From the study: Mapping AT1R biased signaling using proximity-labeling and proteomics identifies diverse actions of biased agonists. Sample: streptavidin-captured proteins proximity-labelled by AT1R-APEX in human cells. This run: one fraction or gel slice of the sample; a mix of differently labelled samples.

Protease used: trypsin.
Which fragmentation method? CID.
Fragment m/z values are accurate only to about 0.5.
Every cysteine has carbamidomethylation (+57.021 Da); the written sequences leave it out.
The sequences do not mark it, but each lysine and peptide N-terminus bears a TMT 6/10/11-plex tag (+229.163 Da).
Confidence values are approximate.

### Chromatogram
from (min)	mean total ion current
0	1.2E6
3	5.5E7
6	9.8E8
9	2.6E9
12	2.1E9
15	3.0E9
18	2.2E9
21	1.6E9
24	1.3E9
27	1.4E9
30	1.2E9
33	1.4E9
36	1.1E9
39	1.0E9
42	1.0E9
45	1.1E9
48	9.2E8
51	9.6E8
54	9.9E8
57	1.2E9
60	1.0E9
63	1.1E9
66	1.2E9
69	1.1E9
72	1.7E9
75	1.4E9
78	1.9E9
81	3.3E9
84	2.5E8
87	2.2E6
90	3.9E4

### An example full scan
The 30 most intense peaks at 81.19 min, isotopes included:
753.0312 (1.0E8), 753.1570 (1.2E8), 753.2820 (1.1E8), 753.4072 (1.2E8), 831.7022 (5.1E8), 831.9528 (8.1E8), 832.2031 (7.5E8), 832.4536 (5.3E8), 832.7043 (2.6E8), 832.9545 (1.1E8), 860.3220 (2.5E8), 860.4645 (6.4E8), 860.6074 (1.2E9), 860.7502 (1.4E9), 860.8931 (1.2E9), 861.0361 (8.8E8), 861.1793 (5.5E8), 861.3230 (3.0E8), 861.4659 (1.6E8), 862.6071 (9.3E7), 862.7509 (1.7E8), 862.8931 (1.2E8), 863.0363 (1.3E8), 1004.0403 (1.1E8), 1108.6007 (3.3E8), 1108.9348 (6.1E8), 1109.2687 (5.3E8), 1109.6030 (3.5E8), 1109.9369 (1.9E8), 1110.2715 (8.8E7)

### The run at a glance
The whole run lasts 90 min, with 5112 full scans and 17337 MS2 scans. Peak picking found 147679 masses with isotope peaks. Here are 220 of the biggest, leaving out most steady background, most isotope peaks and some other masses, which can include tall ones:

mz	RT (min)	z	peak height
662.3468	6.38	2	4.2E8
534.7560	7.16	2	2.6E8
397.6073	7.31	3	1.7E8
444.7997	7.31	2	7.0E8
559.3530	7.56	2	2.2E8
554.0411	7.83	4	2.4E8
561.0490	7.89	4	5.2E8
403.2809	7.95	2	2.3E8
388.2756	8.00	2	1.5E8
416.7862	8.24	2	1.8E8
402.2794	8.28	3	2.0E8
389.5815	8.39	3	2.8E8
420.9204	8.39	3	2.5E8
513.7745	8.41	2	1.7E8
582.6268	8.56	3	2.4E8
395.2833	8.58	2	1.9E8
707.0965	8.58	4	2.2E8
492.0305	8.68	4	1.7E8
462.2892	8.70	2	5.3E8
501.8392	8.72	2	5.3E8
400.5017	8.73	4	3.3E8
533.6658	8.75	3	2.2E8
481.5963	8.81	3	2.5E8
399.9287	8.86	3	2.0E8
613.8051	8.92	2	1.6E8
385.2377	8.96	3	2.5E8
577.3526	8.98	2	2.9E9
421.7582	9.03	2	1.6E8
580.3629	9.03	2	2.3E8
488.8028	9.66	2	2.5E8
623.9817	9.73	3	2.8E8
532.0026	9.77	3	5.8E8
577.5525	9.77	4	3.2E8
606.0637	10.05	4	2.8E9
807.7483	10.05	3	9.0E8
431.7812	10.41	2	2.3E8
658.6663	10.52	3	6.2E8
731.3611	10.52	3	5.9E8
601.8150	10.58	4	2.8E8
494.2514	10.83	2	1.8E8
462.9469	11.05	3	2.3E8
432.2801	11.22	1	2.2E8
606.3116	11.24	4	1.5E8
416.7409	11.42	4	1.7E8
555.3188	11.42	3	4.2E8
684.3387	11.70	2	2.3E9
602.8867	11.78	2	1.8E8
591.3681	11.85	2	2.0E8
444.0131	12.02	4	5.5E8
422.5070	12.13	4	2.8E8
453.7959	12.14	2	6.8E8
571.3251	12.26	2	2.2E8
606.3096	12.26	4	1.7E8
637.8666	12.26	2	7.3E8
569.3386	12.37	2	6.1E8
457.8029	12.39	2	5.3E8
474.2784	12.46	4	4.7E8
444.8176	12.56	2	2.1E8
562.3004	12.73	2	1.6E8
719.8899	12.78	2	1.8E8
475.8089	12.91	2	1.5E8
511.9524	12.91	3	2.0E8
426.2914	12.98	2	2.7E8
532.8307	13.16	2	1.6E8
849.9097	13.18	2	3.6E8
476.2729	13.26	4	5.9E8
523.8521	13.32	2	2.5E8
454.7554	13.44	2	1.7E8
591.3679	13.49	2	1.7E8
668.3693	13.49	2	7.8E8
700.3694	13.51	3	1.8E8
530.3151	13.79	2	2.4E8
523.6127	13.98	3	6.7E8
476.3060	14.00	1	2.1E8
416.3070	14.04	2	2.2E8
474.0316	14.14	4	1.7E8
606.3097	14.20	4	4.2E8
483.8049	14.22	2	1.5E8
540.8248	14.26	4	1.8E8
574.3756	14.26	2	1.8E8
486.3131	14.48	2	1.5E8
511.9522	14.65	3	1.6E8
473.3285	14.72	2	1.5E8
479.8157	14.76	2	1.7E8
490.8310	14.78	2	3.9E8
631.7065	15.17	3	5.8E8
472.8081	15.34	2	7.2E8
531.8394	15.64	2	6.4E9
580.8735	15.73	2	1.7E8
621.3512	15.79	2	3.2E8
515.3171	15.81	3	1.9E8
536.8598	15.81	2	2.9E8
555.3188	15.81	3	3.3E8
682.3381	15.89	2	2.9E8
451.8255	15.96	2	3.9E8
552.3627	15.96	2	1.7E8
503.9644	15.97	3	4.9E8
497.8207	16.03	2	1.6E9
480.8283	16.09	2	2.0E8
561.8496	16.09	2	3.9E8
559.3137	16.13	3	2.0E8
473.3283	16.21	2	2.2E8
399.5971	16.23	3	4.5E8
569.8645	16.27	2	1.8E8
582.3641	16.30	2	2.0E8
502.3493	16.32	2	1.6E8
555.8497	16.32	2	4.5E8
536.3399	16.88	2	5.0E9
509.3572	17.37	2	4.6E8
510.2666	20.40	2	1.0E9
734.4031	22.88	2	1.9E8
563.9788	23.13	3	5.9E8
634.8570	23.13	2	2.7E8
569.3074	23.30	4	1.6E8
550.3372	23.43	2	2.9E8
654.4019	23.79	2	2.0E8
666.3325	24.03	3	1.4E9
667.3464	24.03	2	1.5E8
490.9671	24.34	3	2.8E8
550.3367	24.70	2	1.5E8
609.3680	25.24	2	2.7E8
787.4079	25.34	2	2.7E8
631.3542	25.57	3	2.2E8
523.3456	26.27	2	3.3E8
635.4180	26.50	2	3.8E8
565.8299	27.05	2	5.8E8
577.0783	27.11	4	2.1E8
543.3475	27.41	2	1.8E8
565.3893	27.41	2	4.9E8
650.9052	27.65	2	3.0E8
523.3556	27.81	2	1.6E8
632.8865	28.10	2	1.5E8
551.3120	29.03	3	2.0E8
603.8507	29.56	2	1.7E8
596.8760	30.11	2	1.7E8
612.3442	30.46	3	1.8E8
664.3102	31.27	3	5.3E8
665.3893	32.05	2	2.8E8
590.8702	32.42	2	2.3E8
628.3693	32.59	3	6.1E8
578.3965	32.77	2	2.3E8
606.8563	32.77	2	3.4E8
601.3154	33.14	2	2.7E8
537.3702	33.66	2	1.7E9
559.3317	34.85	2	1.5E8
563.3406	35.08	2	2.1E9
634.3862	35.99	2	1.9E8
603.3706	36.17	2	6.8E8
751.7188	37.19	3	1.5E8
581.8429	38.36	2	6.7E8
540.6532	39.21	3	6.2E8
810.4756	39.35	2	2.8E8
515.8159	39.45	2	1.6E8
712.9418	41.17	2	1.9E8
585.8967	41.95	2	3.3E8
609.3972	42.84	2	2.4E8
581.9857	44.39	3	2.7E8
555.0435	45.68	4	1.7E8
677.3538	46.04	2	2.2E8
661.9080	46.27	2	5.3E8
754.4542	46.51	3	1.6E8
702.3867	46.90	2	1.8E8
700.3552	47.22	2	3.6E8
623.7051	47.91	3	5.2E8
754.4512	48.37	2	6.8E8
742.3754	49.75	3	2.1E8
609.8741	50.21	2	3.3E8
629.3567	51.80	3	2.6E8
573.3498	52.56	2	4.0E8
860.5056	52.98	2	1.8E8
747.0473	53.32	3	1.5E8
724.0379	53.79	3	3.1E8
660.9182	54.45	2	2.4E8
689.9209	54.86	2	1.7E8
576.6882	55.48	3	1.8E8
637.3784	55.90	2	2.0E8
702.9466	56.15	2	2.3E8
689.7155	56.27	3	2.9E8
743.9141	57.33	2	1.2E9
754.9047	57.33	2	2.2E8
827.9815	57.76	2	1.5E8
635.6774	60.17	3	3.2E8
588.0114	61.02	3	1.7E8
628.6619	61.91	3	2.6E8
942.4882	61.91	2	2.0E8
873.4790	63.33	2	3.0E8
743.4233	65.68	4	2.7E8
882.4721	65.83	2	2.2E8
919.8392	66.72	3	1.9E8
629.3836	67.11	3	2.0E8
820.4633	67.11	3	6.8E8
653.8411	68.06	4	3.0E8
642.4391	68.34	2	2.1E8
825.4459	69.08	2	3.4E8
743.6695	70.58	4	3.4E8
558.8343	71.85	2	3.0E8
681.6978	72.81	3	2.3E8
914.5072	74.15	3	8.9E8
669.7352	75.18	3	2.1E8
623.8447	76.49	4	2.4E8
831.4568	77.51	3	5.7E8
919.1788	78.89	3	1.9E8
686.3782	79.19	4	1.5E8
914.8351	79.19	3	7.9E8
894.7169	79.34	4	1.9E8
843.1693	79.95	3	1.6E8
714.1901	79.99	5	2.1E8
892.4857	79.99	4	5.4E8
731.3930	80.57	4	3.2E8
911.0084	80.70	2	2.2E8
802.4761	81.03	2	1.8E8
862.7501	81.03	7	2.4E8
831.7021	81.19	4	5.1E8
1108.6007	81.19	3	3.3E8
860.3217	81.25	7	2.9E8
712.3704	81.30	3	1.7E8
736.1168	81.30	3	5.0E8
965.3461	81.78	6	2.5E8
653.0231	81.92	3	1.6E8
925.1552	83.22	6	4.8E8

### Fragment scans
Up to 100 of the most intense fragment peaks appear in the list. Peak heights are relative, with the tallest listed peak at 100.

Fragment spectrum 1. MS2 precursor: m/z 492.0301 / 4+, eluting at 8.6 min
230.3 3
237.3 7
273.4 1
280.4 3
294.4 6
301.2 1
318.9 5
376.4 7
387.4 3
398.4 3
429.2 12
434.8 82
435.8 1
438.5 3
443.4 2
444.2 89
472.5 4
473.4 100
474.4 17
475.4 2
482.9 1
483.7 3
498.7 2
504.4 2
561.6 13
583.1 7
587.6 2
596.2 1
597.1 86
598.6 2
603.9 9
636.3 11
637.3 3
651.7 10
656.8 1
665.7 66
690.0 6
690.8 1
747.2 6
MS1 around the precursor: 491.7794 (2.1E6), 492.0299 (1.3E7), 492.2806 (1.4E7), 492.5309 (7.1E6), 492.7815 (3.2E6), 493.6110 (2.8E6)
Identified fragments: 376.4 y1 +K, 473.4 y2 +P, 237.3 y2^2, 636.3 y3 +Y, 318.9 y3^2, 387.4 y4^2 +H, 690.0 y9^2, 587.6 b1 +K, 294.4 b1^2, 561.6 b5^2, 597.1 b6^2 +A, 665.7 b7^2 +H, 444.2 b7^3, 747.2 b8^2 +Y, 474.4 y2 M+1, 637.3 y3 M+1
Proposed peptide: KPYCNAHYPK
Match confidence: 99%
From: LIM and SH3 domain protein 1 (LASP1, Q14847) (or a close relative)

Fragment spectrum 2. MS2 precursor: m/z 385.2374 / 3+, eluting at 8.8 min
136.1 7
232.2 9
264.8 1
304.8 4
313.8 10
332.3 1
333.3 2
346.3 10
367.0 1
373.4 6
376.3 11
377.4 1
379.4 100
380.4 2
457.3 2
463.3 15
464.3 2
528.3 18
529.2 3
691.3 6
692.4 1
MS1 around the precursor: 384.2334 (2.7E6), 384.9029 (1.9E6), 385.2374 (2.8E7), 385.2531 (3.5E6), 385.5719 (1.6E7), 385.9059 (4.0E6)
Identified fragments: 376.3 y1 +K, 463.3 y2 +S, 232.2 y2^2, 313.8 y3^2 +Y, 457.3 b3 +AVG, 528.3 b4 +A, 691.3 b5 +Y, 346.3 b5^2, 379.4 precursor-18^3, 136.1 immonium Y, 377.4 y1 M+1, 464.3 y2 M+1, 529.2 b4 M+1, 692.4 b5 M+1
Proposed peptide: AVGAYSK
Match confidence: 99%
From: Protease 1 (P15636, Achromobacter lyticus), a common contaminant

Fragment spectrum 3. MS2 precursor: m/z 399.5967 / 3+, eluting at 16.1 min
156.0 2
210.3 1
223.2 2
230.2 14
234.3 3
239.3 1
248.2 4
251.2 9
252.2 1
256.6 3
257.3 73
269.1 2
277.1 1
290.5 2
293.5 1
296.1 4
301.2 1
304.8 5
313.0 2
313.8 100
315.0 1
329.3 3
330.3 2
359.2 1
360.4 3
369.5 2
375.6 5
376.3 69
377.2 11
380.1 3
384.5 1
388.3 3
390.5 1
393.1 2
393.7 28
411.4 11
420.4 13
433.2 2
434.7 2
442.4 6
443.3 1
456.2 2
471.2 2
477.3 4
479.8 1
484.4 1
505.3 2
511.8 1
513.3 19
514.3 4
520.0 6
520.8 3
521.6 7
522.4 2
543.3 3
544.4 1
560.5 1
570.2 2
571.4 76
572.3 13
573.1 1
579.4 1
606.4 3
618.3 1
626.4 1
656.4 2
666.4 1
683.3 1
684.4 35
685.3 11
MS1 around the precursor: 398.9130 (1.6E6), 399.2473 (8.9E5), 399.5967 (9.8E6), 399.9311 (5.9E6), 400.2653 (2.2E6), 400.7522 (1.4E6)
Identified fragments: 376.3 y1 +K, 684.4 y4 +NPP, 434.7 y6^2 +IA, 329.3 b1 +V, 442.4 b2 +I, 513.3 b3 +A, 257.3 b3^2, 411.4 b6^2 +NPP, 393.7 precursor-18^3, 377.2 y1 M+1, 443.3 b2 M+1, 514.3 b3 M+1, 685.3 y4 M+1
Proposed peptide: VIANPPK
Match confidence: 90%
From: Adiponectin receptor protein 1 (ADIPOR1, Q96A54)

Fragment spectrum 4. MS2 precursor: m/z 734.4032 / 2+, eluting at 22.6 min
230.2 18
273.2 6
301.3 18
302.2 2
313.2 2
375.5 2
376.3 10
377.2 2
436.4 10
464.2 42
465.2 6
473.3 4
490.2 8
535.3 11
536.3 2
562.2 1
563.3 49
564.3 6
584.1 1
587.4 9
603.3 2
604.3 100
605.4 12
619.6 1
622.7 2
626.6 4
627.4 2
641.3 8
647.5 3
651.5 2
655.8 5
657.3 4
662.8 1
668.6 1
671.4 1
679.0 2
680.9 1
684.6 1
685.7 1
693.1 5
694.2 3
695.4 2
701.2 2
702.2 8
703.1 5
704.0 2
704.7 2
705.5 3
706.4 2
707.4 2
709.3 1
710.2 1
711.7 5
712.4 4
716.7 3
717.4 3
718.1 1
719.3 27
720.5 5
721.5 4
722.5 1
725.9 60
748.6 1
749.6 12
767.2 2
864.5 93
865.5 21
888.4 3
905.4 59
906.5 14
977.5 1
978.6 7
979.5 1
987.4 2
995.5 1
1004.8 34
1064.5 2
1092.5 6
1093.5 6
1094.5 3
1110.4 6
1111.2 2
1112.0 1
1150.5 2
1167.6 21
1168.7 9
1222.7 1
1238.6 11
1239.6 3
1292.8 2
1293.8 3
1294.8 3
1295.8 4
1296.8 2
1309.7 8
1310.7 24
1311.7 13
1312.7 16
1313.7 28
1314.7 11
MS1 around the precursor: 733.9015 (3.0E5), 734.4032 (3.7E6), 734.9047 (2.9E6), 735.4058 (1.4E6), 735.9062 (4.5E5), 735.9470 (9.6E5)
Identified fragments: 376.3 y1 +K, 490.2 y2 +N, 604.3 y3 +N, 719.3 y4 +D, 905.4 y5 +W, 1167.6 y7 +YV, 301.3 b1 +A, 464.2 b2 +Y, 563.3 b3 +V, 864.5 b5 +WD, 978.6 b6 +N, 1092.5 b7 +N, 473.3 y2-17, 587.4 y3-17, 888.4 y5-17, 1150.5 y7-17, 273.2 a1, 436.4 a2, 535.3 a3, 377.2 y1 M+1, 465.2 b2 M+1, 564.3 b3 M+1, 605.4 y3 M+1, 865.5 b5 M+1, 906.5 y5 M+1, 979.5 b6 M+1, 1168.7 y7 M+1
Proposed peptide: AYVWDNNK
Match confidence: 99%
From: Acetyl-CoA carboxylase 1 (ACACA, Q13085)

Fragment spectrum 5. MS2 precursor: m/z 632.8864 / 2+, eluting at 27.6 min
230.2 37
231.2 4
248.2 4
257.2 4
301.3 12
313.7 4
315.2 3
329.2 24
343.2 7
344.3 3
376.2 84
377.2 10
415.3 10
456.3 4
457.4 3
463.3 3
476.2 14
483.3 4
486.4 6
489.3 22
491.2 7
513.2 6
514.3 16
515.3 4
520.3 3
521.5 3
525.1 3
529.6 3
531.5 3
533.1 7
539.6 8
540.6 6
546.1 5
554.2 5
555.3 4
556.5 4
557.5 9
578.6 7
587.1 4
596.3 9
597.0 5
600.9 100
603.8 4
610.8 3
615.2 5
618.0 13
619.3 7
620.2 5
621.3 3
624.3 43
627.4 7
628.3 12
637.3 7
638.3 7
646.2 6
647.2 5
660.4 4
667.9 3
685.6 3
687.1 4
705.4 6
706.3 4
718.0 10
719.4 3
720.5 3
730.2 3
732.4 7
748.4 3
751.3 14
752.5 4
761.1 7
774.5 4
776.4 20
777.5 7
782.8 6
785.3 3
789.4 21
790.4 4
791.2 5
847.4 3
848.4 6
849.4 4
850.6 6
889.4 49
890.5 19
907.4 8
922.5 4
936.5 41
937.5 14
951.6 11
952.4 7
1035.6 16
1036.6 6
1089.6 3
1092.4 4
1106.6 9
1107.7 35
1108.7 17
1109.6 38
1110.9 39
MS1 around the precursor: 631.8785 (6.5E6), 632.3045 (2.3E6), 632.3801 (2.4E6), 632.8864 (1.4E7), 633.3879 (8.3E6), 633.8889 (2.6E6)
Identified fragments: 376.2 y1 +K, 489.3 y2 +I, 732.4 y4 +NE, 789.4 y5 +G, 936.5 y6 +F, 329.2 b1 +V, 476.2 b2 +F, 776.4 b5 +GNE, 889.4 b6 +I, 301.3 a1, 624.3 precursor-18^2, 377.2 y1 M+1, 777.5 b5 M+1, 790.4 y5 M+1, 890.5 b6 M+1, 937.5 y6 M+1
Proposed peptide: VFGNEIK
Match confidence: 98%
From: Nucleolin (NCL, P19338)

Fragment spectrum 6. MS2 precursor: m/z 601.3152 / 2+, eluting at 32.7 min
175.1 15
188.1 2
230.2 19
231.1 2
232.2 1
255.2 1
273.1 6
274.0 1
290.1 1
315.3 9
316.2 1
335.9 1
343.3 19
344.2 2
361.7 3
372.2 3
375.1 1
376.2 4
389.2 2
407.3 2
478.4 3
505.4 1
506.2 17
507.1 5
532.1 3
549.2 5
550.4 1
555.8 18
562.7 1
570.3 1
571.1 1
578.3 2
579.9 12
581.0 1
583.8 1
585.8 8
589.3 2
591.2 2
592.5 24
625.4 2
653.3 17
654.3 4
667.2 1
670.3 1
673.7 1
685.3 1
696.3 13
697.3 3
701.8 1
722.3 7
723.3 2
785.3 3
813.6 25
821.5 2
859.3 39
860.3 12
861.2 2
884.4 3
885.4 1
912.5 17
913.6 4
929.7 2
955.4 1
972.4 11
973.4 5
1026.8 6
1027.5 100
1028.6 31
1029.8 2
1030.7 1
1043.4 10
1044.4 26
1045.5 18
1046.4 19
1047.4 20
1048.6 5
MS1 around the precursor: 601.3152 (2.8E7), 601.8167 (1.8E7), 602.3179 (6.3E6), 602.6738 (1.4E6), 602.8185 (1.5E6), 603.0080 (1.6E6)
Identified fragments: 175.1 y1 +R, 389.2 y3 +VD, 549.2 y4 +C, 696.3 y5 +F, 859.3 y6 +Y, 343.3 b1 +L, 506.2 b2 +Y, 653.3 b3 +F, 912.5 b5 +CV, 1027.5 b6 +D, 273.1 y2-17, 372.2 y3-17, 315.3 a1, 478.4 a2, 625.4 a3, 785.3 a4, 592.5 precursor-18^2, 507.1 b2 M+1, 550.4 y4 M+1, 654.3 b3 M+1, 697.3 y5 M+1, 860.3 y6 M+1, 913.6 b5 M+1, 1028.6 b6 M+1
Proposed peptide: LYFCVDR
Match confidence: 99%
From: Insulin receptor substrate 4 (IRS4, O14654)

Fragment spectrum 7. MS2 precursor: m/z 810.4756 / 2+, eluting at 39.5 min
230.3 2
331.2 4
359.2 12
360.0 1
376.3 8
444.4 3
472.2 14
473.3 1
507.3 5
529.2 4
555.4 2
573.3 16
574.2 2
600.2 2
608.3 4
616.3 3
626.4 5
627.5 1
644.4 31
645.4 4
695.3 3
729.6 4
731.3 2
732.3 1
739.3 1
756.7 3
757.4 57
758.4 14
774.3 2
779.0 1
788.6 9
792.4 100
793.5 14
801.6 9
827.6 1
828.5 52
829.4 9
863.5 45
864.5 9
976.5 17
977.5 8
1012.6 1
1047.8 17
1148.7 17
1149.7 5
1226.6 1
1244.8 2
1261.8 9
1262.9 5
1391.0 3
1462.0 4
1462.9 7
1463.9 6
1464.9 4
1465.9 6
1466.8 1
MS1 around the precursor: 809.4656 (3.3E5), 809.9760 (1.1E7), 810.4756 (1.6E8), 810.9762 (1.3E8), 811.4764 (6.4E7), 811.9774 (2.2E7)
Identified fragments: 376.3 y1 +K, 507.3 y2 +M, 608.3 y3 +T, 695.3 y4 +S, 792.4 y5 +P, 863.5 y6 +A, 976.5 y7 +L, 1047.8 y8 +A, 1148.7 y9 +T, 1261.8 y10 +I, 359.2 b1 +E, 472.2 b2 +I, 573.3 b3 +T, 644.4 b4 +A, 757.4 b5 +L, 828.5 b6 +A, 1012.6 b8 +PS, 774.3 y5-18, 555.4 b3-18, 626.4 b4-18, 331.2 a1, 444.4 a2, 616.3 a4, 801.6 precursor-18^2, 473.3 b2 M+1, 574.2 b3 M+1, 627.5 b4-18 M+1, 645.4 b4 M+1, 758.4 b5 M+1, 793.5 y5 M+1, 829.4 b6 M+1, 864.5 y6 M+1, 977.5 y7 M+1, 1149.7 y9 M+1, 1262.9 y10 M+1
Proposed peptide: EITALAPSTMK
Match confidence: 99%
From: Actin, cytoplasmic 2 (ACTG1, P63261) (or a close relative)

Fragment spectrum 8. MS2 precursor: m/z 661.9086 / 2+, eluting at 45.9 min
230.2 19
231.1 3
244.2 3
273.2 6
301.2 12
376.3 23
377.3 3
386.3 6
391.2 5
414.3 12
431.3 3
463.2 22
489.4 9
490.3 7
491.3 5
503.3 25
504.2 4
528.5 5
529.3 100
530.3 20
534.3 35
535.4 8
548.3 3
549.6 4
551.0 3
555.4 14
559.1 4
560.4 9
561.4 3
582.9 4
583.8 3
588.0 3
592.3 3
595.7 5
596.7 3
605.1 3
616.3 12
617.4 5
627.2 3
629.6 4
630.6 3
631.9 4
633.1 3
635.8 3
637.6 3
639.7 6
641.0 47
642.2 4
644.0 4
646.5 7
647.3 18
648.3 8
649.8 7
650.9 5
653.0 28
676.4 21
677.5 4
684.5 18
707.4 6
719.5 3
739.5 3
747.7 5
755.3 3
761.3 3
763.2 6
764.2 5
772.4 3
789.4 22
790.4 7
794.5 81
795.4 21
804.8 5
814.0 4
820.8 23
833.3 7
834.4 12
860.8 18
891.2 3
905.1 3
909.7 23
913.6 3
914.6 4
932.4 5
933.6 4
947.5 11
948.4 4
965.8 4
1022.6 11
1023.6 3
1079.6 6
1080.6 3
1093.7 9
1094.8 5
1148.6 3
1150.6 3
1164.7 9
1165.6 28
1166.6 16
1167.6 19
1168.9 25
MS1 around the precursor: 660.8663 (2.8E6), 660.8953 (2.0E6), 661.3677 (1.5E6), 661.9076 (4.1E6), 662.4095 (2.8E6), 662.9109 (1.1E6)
Identified fragments: 376.3 y1 +K, 463.2 y2 +S, 534.3 y3 +A, 647.3 y4 +I, 794.5 y5 +F, 1022.6 y7 +LD, 301.2 b1 +A, 414.3 b2 +L, 529.3 b3 +D, 676.4 b4 +F, 789.4 b5 +I, 947.5 b7 +AS, 273.2 a1, 386.3 a2, 653.0 precursor-18^2, 377.3 y1 M+1, 530.3 b3 M+1, 535.4 y3 M+1, 677.5 b4 M+1, 790.4 b5 M+1, 795.4 y5 M+1, 948.4 b7 M+1, 1023.6 y7 M+1
Proposed peptide: ALDFIASK
Match confidence: 99%
From: Alpha-actinin-4 (ACTN4, O43707) (or a close relative)

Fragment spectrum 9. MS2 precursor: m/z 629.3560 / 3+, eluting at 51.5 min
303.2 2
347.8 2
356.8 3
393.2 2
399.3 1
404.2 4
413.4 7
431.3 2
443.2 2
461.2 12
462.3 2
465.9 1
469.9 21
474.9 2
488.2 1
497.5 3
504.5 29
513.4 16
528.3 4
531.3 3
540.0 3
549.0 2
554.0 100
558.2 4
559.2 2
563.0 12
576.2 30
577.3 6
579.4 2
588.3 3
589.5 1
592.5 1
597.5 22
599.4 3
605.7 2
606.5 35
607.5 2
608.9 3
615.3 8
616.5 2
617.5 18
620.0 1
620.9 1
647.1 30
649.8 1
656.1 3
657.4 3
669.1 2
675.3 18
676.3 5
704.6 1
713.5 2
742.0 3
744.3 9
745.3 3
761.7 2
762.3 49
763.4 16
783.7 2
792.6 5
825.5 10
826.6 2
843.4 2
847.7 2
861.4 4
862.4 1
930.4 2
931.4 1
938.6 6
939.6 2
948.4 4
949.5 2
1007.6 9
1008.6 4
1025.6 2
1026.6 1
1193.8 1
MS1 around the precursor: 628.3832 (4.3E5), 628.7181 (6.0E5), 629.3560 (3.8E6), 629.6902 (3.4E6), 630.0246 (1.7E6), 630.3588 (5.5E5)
Identified fragments: 404.2 y3 +TQR, 461.2 y4 +G, 576.2 y5 +D, 675.3 y6 +V, 762.3 y7 +S, 861.4 y8 +V, 948.4 y9 +S, 531.3 y10^2 +L, 528.3 b3 +NLA, 615.3 b4 +S, 825.5 b6 +PL, 938.6 b7 +L, 469.9 b7^2, 513.4 b8^2 +S, 563.0 b9^2 +V, 606.5 b10^2 +S, 656.1 b11^2 +V, 713.5 b12^2 +D, 742.0 b13^2 +G, 792.6 b14^2 +T, 558.2 y5-18, 657.4 y6-18, 744.3 y7-18, 1007.6 b8-18, 504.5 b8-18^2, 554.0 b9-18^2, 597.5 b10-18^2, 647.1 b11-18^2, 462.3 y4 M+1, 559.2 y5-18 M+1, 577.3 y5 M+1, 676.3 y6 M+1, 745.3 y7-18 M+1, 763.4 y7 M+1, 826.6 b6 M+1, 862.4 y8 M+1, 939.6 b7 M+1, 949.5 y9 M+1
Proposed peptide: NLASPLLSVSVDGTQR
Match confidence: 99%
From: Propionyl-CoA carboxylase alpha chain, mitochondrial (PCCA, P05165)

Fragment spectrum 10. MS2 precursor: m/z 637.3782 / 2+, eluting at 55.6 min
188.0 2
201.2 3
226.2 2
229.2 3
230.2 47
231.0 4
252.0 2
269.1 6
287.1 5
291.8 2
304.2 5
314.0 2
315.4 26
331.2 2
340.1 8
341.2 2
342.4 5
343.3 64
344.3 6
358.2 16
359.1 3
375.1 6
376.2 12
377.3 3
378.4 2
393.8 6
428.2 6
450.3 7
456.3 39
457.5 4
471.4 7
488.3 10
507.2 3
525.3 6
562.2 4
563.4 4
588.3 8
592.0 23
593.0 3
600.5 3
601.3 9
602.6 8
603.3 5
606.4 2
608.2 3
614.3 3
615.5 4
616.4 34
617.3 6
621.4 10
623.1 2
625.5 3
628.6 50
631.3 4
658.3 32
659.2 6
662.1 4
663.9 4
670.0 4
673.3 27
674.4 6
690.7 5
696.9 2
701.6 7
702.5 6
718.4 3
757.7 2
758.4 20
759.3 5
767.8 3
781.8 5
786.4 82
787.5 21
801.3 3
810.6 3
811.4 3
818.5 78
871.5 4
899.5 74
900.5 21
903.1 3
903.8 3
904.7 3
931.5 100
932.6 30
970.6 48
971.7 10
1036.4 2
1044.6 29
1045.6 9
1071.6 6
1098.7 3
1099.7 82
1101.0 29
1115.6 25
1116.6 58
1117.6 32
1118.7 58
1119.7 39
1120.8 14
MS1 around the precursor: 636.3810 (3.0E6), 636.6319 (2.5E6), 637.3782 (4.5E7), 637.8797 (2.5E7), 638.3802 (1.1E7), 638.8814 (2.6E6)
Identified fragments: 304.2 y2 +ER, 375.1 y3 +A, 488.3 y4 +L, 601.3 y5 +L, 658.3 y6 +G, 818.5 y7 +C, 931.5 y8 +L, 343.3 b1 +L, 456.3 b2 +L, 616.4 b3 +C, 673.3 b4 +G, 786.4 b5 +L, 899.5 b6 +L, 970.6 b7 +A, 1099.7 b8 +E, 287.1 y2-17, 358.2 y3-17, 801.3 y7-17, 428.2 a2, 588.3 a3, 758.4 a5, 871.5 a6, 1071.6 a8, 628.6 precursor-18^2, 359.1 y3-17 M+1, 457.5 b2 M+1, 617.3 b3 M+1, 659.2 y6 M+1, 674.4 b4 M+1, 787.5 b5 M+1, 900.5 b6 M+1, 932.6 y8 M+1, 971.7 b7 M+1
Proposed peptide: LLCGLLAER
Match confidence: 99%
From: Macrophage migration inhibitory factor (MIF, P14174)

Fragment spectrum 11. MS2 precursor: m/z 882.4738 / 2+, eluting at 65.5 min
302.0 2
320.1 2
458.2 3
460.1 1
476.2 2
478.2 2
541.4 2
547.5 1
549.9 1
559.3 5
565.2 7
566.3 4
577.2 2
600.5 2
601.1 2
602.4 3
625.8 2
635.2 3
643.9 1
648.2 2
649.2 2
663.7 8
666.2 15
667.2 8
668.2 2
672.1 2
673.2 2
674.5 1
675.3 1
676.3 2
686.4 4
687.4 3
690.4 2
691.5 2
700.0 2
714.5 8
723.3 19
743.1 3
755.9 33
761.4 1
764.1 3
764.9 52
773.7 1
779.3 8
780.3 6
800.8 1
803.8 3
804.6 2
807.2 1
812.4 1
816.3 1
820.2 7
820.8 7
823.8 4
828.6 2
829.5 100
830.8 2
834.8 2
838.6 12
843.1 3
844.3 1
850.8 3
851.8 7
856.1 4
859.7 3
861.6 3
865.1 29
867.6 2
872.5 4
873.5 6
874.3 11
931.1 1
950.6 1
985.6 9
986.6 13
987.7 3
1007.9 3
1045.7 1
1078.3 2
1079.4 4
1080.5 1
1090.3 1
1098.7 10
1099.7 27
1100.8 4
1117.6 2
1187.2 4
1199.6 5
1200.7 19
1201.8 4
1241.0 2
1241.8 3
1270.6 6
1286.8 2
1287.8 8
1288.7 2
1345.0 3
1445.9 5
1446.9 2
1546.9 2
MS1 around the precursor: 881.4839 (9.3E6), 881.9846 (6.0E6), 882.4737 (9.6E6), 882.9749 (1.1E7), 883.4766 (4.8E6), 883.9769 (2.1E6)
Identified fragments: 565.2 y6, 666.2 y7 +T, 779.3 y8 +L, 686.4 b4, 872.5 b5 +W, 985.6 b6 +L, 1098.7 b7 +L, 1199.6 b8 +T, 648.2 y7-18, 873.5 precursor-18^2, 667.2 y7 M+1
Proposed peptide: INTQWLLTSGTTEA
Match confidence: 90%
From: Streptavidin (P22629, Streptomyces avidinii), a common contaminant

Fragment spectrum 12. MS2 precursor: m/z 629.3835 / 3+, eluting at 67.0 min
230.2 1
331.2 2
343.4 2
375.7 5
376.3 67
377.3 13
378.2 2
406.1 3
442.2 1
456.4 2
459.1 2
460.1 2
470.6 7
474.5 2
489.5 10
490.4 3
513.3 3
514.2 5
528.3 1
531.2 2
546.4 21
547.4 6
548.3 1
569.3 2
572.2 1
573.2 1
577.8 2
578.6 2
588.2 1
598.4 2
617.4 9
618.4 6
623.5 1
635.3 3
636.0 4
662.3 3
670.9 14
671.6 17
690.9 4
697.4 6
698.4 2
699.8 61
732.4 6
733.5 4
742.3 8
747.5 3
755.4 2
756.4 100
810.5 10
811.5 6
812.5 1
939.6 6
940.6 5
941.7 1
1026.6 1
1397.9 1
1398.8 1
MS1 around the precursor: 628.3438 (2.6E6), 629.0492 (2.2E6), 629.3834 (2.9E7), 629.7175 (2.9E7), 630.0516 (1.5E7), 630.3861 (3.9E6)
Identified fragments: 376.3 y1 +K, 489.5 y2 +I, 546.4 y3 +G, 617.4 y4 +A, 732.4 y5 +D, 474.5 y7^2 +SQ, 343.4 b1 +I, 513.3 b3 +LG, 697.4 b5 +LA, 810.5 b6 +I, 939.6 b7 +E, 470.6 b7^2, 1026.6 b8 +S, 577.8 b9^2 +Q, 635.3 b10^2 +D, 670.9 b11^2 +A, 699.8 b12^2 +G, 756.4 b13^2 +I, 377.3 y1 M+1, 490.4 y2 M+1, 547.4 y3 M+1, 698.4 b5 M+1, 811.5 b6 M+1
Proposed peptide: ILGLAIESQDAGIK
Match confidence: 99%
From: Synaptosomal-associated protein 23 (SNAP23, O00161)

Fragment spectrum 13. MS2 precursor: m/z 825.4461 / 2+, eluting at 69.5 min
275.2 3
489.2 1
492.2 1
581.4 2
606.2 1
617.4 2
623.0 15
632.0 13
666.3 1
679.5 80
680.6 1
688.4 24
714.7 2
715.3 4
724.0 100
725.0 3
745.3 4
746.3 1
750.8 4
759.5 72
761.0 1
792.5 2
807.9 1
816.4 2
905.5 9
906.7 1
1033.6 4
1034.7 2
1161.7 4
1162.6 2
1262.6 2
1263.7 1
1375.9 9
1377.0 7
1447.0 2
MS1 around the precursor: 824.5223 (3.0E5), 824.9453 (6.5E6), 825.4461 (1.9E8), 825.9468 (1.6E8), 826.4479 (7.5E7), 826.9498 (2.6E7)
Identified fragments: 275.2 y3 +AAN, 745.3 y7, 792.5 b4, 905.5 b5 +I, 1033.6 b6 +Q, 1161.7 b7 +Q, 1375.9 b9 +TI, 816.4 precursor-18^2, 746.3 y7 M+1, 906.7 b5 M+1, 1034.7 b6 M+1, 1162.6 b7 M+1, 1377.0 b9 M+1
Proposed peptide: YVNWIQQTIAAN
Match confidence: 90%
From: Trypsin (P00761, Sus scrofa), a common contaminant

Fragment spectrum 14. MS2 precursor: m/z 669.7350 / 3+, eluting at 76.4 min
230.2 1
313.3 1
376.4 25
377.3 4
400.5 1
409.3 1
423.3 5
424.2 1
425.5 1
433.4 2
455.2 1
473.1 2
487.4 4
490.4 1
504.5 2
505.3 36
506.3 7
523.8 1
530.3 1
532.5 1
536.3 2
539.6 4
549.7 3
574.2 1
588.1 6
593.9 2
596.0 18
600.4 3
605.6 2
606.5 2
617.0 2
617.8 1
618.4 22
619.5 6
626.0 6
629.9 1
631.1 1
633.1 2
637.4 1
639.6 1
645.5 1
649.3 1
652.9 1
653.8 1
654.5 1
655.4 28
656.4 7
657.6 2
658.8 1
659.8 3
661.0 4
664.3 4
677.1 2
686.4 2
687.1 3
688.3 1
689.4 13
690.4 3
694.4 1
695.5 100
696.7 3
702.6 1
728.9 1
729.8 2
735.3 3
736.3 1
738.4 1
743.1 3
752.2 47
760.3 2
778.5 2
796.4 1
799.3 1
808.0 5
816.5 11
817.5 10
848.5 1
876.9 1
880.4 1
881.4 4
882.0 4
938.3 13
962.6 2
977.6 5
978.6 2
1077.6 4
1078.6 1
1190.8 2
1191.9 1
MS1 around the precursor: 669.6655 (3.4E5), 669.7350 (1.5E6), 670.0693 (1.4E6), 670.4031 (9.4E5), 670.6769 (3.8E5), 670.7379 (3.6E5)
Identified fragments: 376.4 y1 +K, 505.3 y2 +E, 618.4 y3 +L, 689.4 y4 +A, 817.5 y5 +Q, 655.4 b5, 962.6 b8 +PPL, 1077.6 b9 +D, 1190.8 b10 +L, 596.0 b10^2, 659.8 b11^2 +Q, 695.5 b12^2 +A, 752.2 b13^2 +L, 816.5 b14^2 +E, 487.4 y2-18, 600.4 y3-18, 686.4 b12-18^2, 743.1 b13-18^2, 377.3 y1 M+1, 506.3 y2 M+1, 619.5 y3 M+1, 656.4 b5 M+1, 690.4 y4 M+1, 1078.6 b9 M+1, 1191.9 b10 M+1
Proposed peptide: PGASLPPLDLQALEK
Match confidence: 99%
From: Pyruvate carboxylase, mitochondrial (PC, P11498)

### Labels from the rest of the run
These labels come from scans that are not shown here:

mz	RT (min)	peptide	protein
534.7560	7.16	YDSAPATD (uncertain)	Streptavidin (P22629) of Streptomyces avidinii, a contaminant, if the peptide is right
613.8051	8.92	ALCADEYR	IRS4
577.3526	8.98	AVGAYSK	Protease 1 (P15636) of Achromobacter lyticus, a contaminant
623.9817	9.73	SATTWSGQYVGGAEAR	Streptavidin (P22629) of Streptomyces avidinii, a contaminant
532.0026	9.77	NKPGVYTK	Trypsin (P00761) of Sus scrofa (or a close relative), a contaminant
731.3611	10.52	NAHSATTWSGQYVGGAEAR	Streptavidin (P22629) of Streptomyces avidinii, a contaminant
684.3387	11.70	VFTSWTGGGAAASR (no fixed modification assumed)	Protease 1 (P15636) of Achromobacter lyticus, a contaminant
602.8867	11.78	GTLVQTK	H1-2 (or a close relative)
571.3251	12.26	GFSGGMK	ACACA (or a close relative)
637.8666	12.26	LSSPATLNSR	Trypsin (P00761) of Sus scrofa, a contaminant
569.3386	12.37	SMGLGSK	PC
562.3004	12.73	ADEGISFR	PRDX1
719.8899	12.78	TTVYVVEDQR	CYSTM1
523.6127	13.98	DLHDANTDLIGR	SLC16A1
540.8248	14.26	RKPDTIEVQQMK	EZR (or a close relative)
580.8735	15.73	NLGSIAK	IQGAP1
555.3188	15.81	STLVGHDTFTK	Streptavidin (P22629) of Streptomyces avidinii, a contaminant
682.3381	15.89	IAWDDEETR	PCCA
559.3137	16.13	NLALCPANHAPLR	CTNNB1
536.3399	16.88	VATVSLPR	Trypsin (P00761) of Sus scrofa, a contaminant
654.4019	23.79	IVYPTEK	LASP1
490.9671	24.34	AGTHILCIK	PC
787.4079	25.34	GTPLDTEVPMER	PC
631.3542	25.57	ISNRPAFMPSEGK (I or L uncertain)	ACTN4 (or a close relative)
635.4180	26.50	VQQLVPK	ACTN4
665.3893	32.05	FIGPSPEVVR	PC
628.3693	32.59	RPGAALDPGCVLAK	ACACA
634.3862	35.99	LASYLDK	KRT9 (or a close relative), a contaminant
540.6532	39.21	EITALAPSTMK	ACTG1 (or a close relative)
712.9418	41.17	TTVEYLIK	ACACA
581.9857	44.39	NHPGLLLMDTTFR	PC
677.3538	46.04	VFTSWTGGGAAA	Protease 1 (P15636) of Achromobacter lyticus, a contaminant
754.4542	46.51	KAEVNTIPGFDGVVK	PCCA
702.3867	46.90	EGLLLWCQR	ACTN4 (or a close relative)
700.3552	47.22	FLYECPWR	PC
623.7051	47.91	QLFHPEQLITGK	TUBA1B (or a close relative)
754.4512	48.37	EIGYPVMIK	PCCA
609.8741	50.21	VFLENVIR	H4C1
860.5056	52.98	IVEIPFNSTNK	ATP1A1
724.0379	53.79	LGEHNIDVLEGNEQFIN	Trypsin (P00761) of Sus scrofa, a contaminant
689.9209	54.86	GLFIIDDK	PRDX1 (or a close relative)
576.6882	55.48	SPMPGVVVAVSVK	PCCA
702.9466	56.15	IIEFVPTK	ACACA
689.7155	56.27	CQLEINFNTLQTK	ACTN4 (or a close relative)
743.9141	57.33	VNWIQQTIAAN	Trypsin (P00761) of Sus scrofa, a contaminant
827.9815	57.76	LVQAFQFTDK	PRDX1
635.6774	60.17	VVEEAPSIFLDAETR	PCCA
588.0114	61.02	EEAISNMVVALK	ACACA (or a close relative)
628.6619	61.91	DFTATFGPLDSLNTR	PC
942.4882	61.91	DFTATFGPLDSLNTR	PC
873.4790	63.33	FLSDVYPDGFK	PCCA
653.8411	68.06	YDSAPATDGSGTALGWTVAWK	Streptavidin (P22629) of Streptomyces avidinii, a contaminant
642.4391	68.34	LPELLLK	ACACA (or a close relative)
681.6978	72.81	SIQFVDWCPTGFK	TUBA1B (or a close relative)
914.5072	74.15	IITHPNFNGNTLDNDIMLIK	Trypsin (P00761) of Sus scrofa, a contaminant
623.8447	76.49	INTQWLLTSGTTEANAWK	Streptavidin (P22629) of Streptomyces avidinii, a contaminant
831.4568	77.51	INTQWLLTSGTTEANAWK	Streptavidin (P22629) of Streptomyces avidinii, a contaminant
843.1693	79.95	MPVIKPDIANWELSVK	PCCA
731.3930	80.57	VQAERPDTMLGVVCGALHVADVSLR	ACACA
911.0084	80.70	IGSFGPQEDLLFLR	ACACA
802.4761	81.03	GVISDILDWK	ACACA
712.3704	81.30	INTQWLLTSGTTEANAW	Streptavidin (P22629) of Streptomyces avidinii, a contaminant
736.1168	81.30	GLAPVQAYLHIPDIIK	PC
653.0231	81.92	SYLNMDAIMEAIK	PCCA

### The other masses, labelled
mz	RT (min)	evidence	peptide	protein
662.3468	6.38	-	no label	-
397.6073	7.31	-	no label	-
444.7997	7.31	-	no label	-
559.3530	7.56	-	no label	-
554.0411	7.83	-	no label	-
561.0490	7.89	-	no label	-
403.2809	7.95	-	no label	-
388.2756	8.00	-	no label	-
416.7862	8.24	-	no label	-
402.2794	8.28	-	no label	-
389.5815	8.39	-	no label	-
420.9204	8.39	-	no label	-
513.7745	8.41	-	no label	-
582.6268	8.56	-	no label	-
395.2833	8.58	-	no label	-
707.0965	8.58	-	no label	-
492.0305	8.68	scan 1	KPYCNAHYPK	LASP1 (or a close relative)
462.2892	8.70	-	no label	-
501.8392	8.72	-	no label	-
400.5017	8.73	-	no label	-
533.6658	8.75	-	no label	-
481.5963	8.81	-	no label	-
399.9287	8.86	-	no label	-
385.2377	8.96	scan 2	AVGAYSK	Protease 1 (P15636) of Achromobacter lyticus, a contaminant
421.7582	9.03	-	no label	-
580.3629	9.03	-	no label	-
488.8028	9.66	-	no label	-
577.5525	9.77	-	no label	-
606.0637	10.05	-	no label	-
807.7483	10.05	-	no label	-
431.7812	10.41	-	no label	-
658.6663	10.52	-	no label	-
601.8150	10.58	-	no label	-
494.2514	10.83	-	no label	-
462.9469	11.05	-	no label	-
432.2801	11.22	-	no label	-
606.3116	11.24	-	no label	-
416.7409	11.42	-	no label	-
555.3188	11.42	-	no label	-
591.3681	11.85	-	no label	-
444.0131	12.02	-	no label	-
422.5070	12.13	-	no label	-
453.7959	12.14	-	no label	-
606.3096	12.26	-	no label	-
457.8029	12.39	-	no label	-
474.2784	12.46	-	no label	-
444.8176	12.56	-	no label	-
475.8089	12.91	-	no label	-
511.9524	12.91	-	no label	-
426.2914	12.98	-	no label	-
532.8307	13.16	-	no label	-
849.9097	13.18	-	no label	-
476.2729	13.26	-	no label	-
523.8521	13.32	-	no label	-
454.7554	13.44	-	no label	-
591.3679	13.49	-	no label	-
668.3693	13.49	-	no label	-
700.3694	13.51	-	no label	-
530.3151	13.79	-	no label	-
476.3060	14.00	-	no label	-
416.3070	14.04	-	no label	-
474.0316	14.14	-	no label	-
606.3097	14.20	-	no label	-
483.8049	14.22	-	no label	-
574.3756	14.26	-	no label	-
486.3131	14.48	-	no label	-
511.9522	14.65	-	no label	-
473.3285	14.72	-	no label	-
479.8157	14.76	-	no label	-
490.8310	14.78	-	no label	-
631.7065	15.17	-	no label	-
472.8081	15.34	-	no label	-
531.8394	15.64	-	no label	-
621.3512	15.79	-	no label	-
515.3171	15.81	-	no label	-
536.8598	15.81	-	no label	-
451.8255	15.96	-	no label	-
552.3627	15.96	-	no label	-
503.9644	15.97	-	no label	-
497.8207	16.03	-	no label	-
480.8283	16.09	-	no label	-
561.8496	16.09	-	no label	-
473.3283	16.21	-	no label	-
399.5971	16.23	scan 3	VIANPPK	ADIPOR1
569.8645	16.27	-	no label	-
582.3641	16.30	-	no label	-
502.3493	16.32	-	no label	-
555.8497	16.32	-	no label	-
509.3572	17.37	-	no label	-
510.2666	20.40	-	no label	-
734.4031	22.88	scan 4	AYVWDNNK	ACACA
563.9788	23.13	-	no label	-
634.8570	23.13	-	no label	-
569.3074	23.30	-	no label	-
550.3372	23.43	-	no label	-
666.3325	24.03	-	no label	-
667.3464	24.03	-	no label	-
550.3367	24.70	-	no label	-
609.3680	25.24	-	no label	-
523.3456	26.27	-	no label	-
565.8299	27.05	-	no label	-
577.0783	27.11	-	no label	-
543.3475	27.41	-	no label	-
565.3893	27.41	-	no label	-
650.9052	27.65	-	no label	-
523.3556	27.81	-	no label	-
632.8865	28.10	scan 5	VFGNEIK	NCL
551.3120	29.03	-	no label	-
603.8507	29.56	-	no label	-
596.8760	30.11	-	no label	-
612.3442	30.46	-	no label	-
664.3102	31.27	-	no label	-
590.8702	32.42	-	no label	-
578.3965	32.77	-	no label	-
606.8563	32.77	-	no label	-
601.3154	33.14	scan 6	LYFCVDR	IRS4
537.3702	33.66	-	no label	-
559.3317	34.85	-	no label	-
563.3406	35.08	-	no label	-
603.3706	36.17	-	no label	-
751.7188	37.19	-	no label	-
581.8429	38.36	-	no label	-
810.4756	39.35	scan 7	EITALAPSTMK	ACTG1 (or a close relative)
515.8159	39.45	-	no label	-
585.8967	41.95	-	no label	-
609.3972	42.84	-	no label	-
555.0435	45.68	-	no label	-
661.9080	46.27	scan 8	ALDFIASK	ACTN4 (or a close relative)
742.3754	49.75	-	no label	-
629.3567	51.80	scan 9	NLASPLLSVSVDGTQR	PCCA
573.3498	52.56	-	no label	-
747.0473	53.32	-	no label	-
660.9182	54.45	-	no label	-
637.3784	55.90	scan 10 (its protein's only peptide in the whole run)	LLCGLLAER	MIF (rests on one peptide)
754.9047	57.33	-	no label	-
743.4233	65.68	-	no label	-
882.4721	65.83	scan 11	INTQWLLTSGTTEA	Streptavidin (P22629) of Streptomyces avidinii, a contaminant
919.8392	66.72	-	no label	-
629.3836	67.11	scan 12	ILGLAIESQDAGIK	SNAP23
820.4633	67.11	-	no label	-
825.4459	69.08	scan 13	YVNWIQQTIAAN	Trypsin (P00761) of Sus scrofa, a contaminant
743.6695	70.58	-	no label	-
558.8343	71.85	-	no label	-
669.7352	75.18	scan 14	PGASLPPLDLQALEK	PC
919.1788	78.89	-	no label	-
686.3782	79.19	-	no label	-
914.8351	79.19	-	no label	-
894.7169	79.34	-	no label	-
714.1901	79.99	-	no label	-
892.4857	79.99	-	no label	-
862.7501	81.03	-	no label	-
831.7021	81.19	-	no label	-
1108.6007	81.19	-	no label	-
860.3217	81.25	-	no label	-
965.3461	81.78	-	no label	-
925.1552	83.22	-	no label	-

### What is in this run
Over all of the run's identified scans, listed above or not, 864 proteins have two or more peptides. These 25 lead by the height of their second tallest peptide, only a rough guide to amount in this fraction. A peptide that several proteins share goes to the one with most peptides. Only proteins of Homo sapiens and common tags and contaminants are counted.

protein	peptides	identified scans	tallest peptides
Protease 1 (P15636, Achromobacter lyticus), a common contaminant	24	39	2.9E9 2.3E9 2.2E8
Trypsin (P00761, Sus scrofa), a common contaminant	23	79	5.0E9 1.2E9 8.9E8
Propionyl-CoA carboxylase alpha chain, mitochondrial (PCCA, P05165)	52	99	9.1E8 6.8E8 3.2E8
Actin, cytoplasmic 2 (ACTG1, P63261)	23	48	1.3E9 6.2E8 1.8E8
Streptavidin (P22629, Streptomyces avidinii), a common contaminant	31	79	5.9E8 5.7E8 3.3E8
Alpha-actinin-4 (ACTN4, O43707)	53	76	7.9E8 5.3E8 3.8E8
Tubulin alpha-1B chain (TUBA1B, P68363) (or a close relative)	22	38	5.4E8 5.2E8 2.3E8
Pyruvate carboxylase, mitochondrial (PC, P11498)	72	140	6.1E8 5.0E8 3.6E8
Acetyl-CoA carboxylase 1 (ACACA, Q13085)	95	152	6.1E8 3.2E8 2.3E8
Sodium/potassium-transporting ATPase subunit alpha-1 (ATP1A1, P05023)	33	59	2.0E8 1.8E8 1.4E8
Ezrin (EZR, P15311)	24	36	1.8E8 1.7E8 1.0E8
LIM and SH3 domain protein 1 (LASP1, Q14847)	7	11	2.0E8 1.7E8 1.9E7
Insulin receptor substrate 4 (IRS4, O14654)	29	39	2.7E8 1.6E8 1.4E8
Peroxiredoxin-1 (PRDX1, Q06830)	12	18	1.7E8 1.6E8 1.5E8
Catenin beta-1 (CTNNB1, P35222)	20	25	2.0E8 1.3E8 9.3E7
Filamin-A (FLNA, P21333)	52	66	1.3E8 1.2E8 9.2E7
Histone H4 (H4C1, P62805)	4	10	3.3E8 1.1E8 8.4E7
Profilin-1 (PFN1, P07737)	6	8	1.4E8 1.1E8 7.2E7
Clathrin heavy chain 1 (CLTC, Q00610)	51	74	1.3E8 1.0E8 1.0E8
Creatine kinase B-type (CKB, P12277)	13	21	1.1E8 1.0E8 5.2E7
Ras GTPase-activating-like protein IQGAP1 (IQGAP1, P46940)	36	49	1.7E8 9.9E7 7.7E7
Catenin delta-1 (CTNND1, O60716)	26	34	1.2E8 9.5E7 5.9E7
Heat shock 70 kDa protein 1A (HSPA1A, P0DMV8)	27	41	9.9E7 9.0E7 4.8E7
Heat shock protein HSP 90-alpha (HSP90AA1, P07900)	17	28	9.8E7 8.9E7 6.0E7
Tyrosine-protein kinase Yes (YES1, P07947)	14	18	1.0E8 8.8E7 6.4E7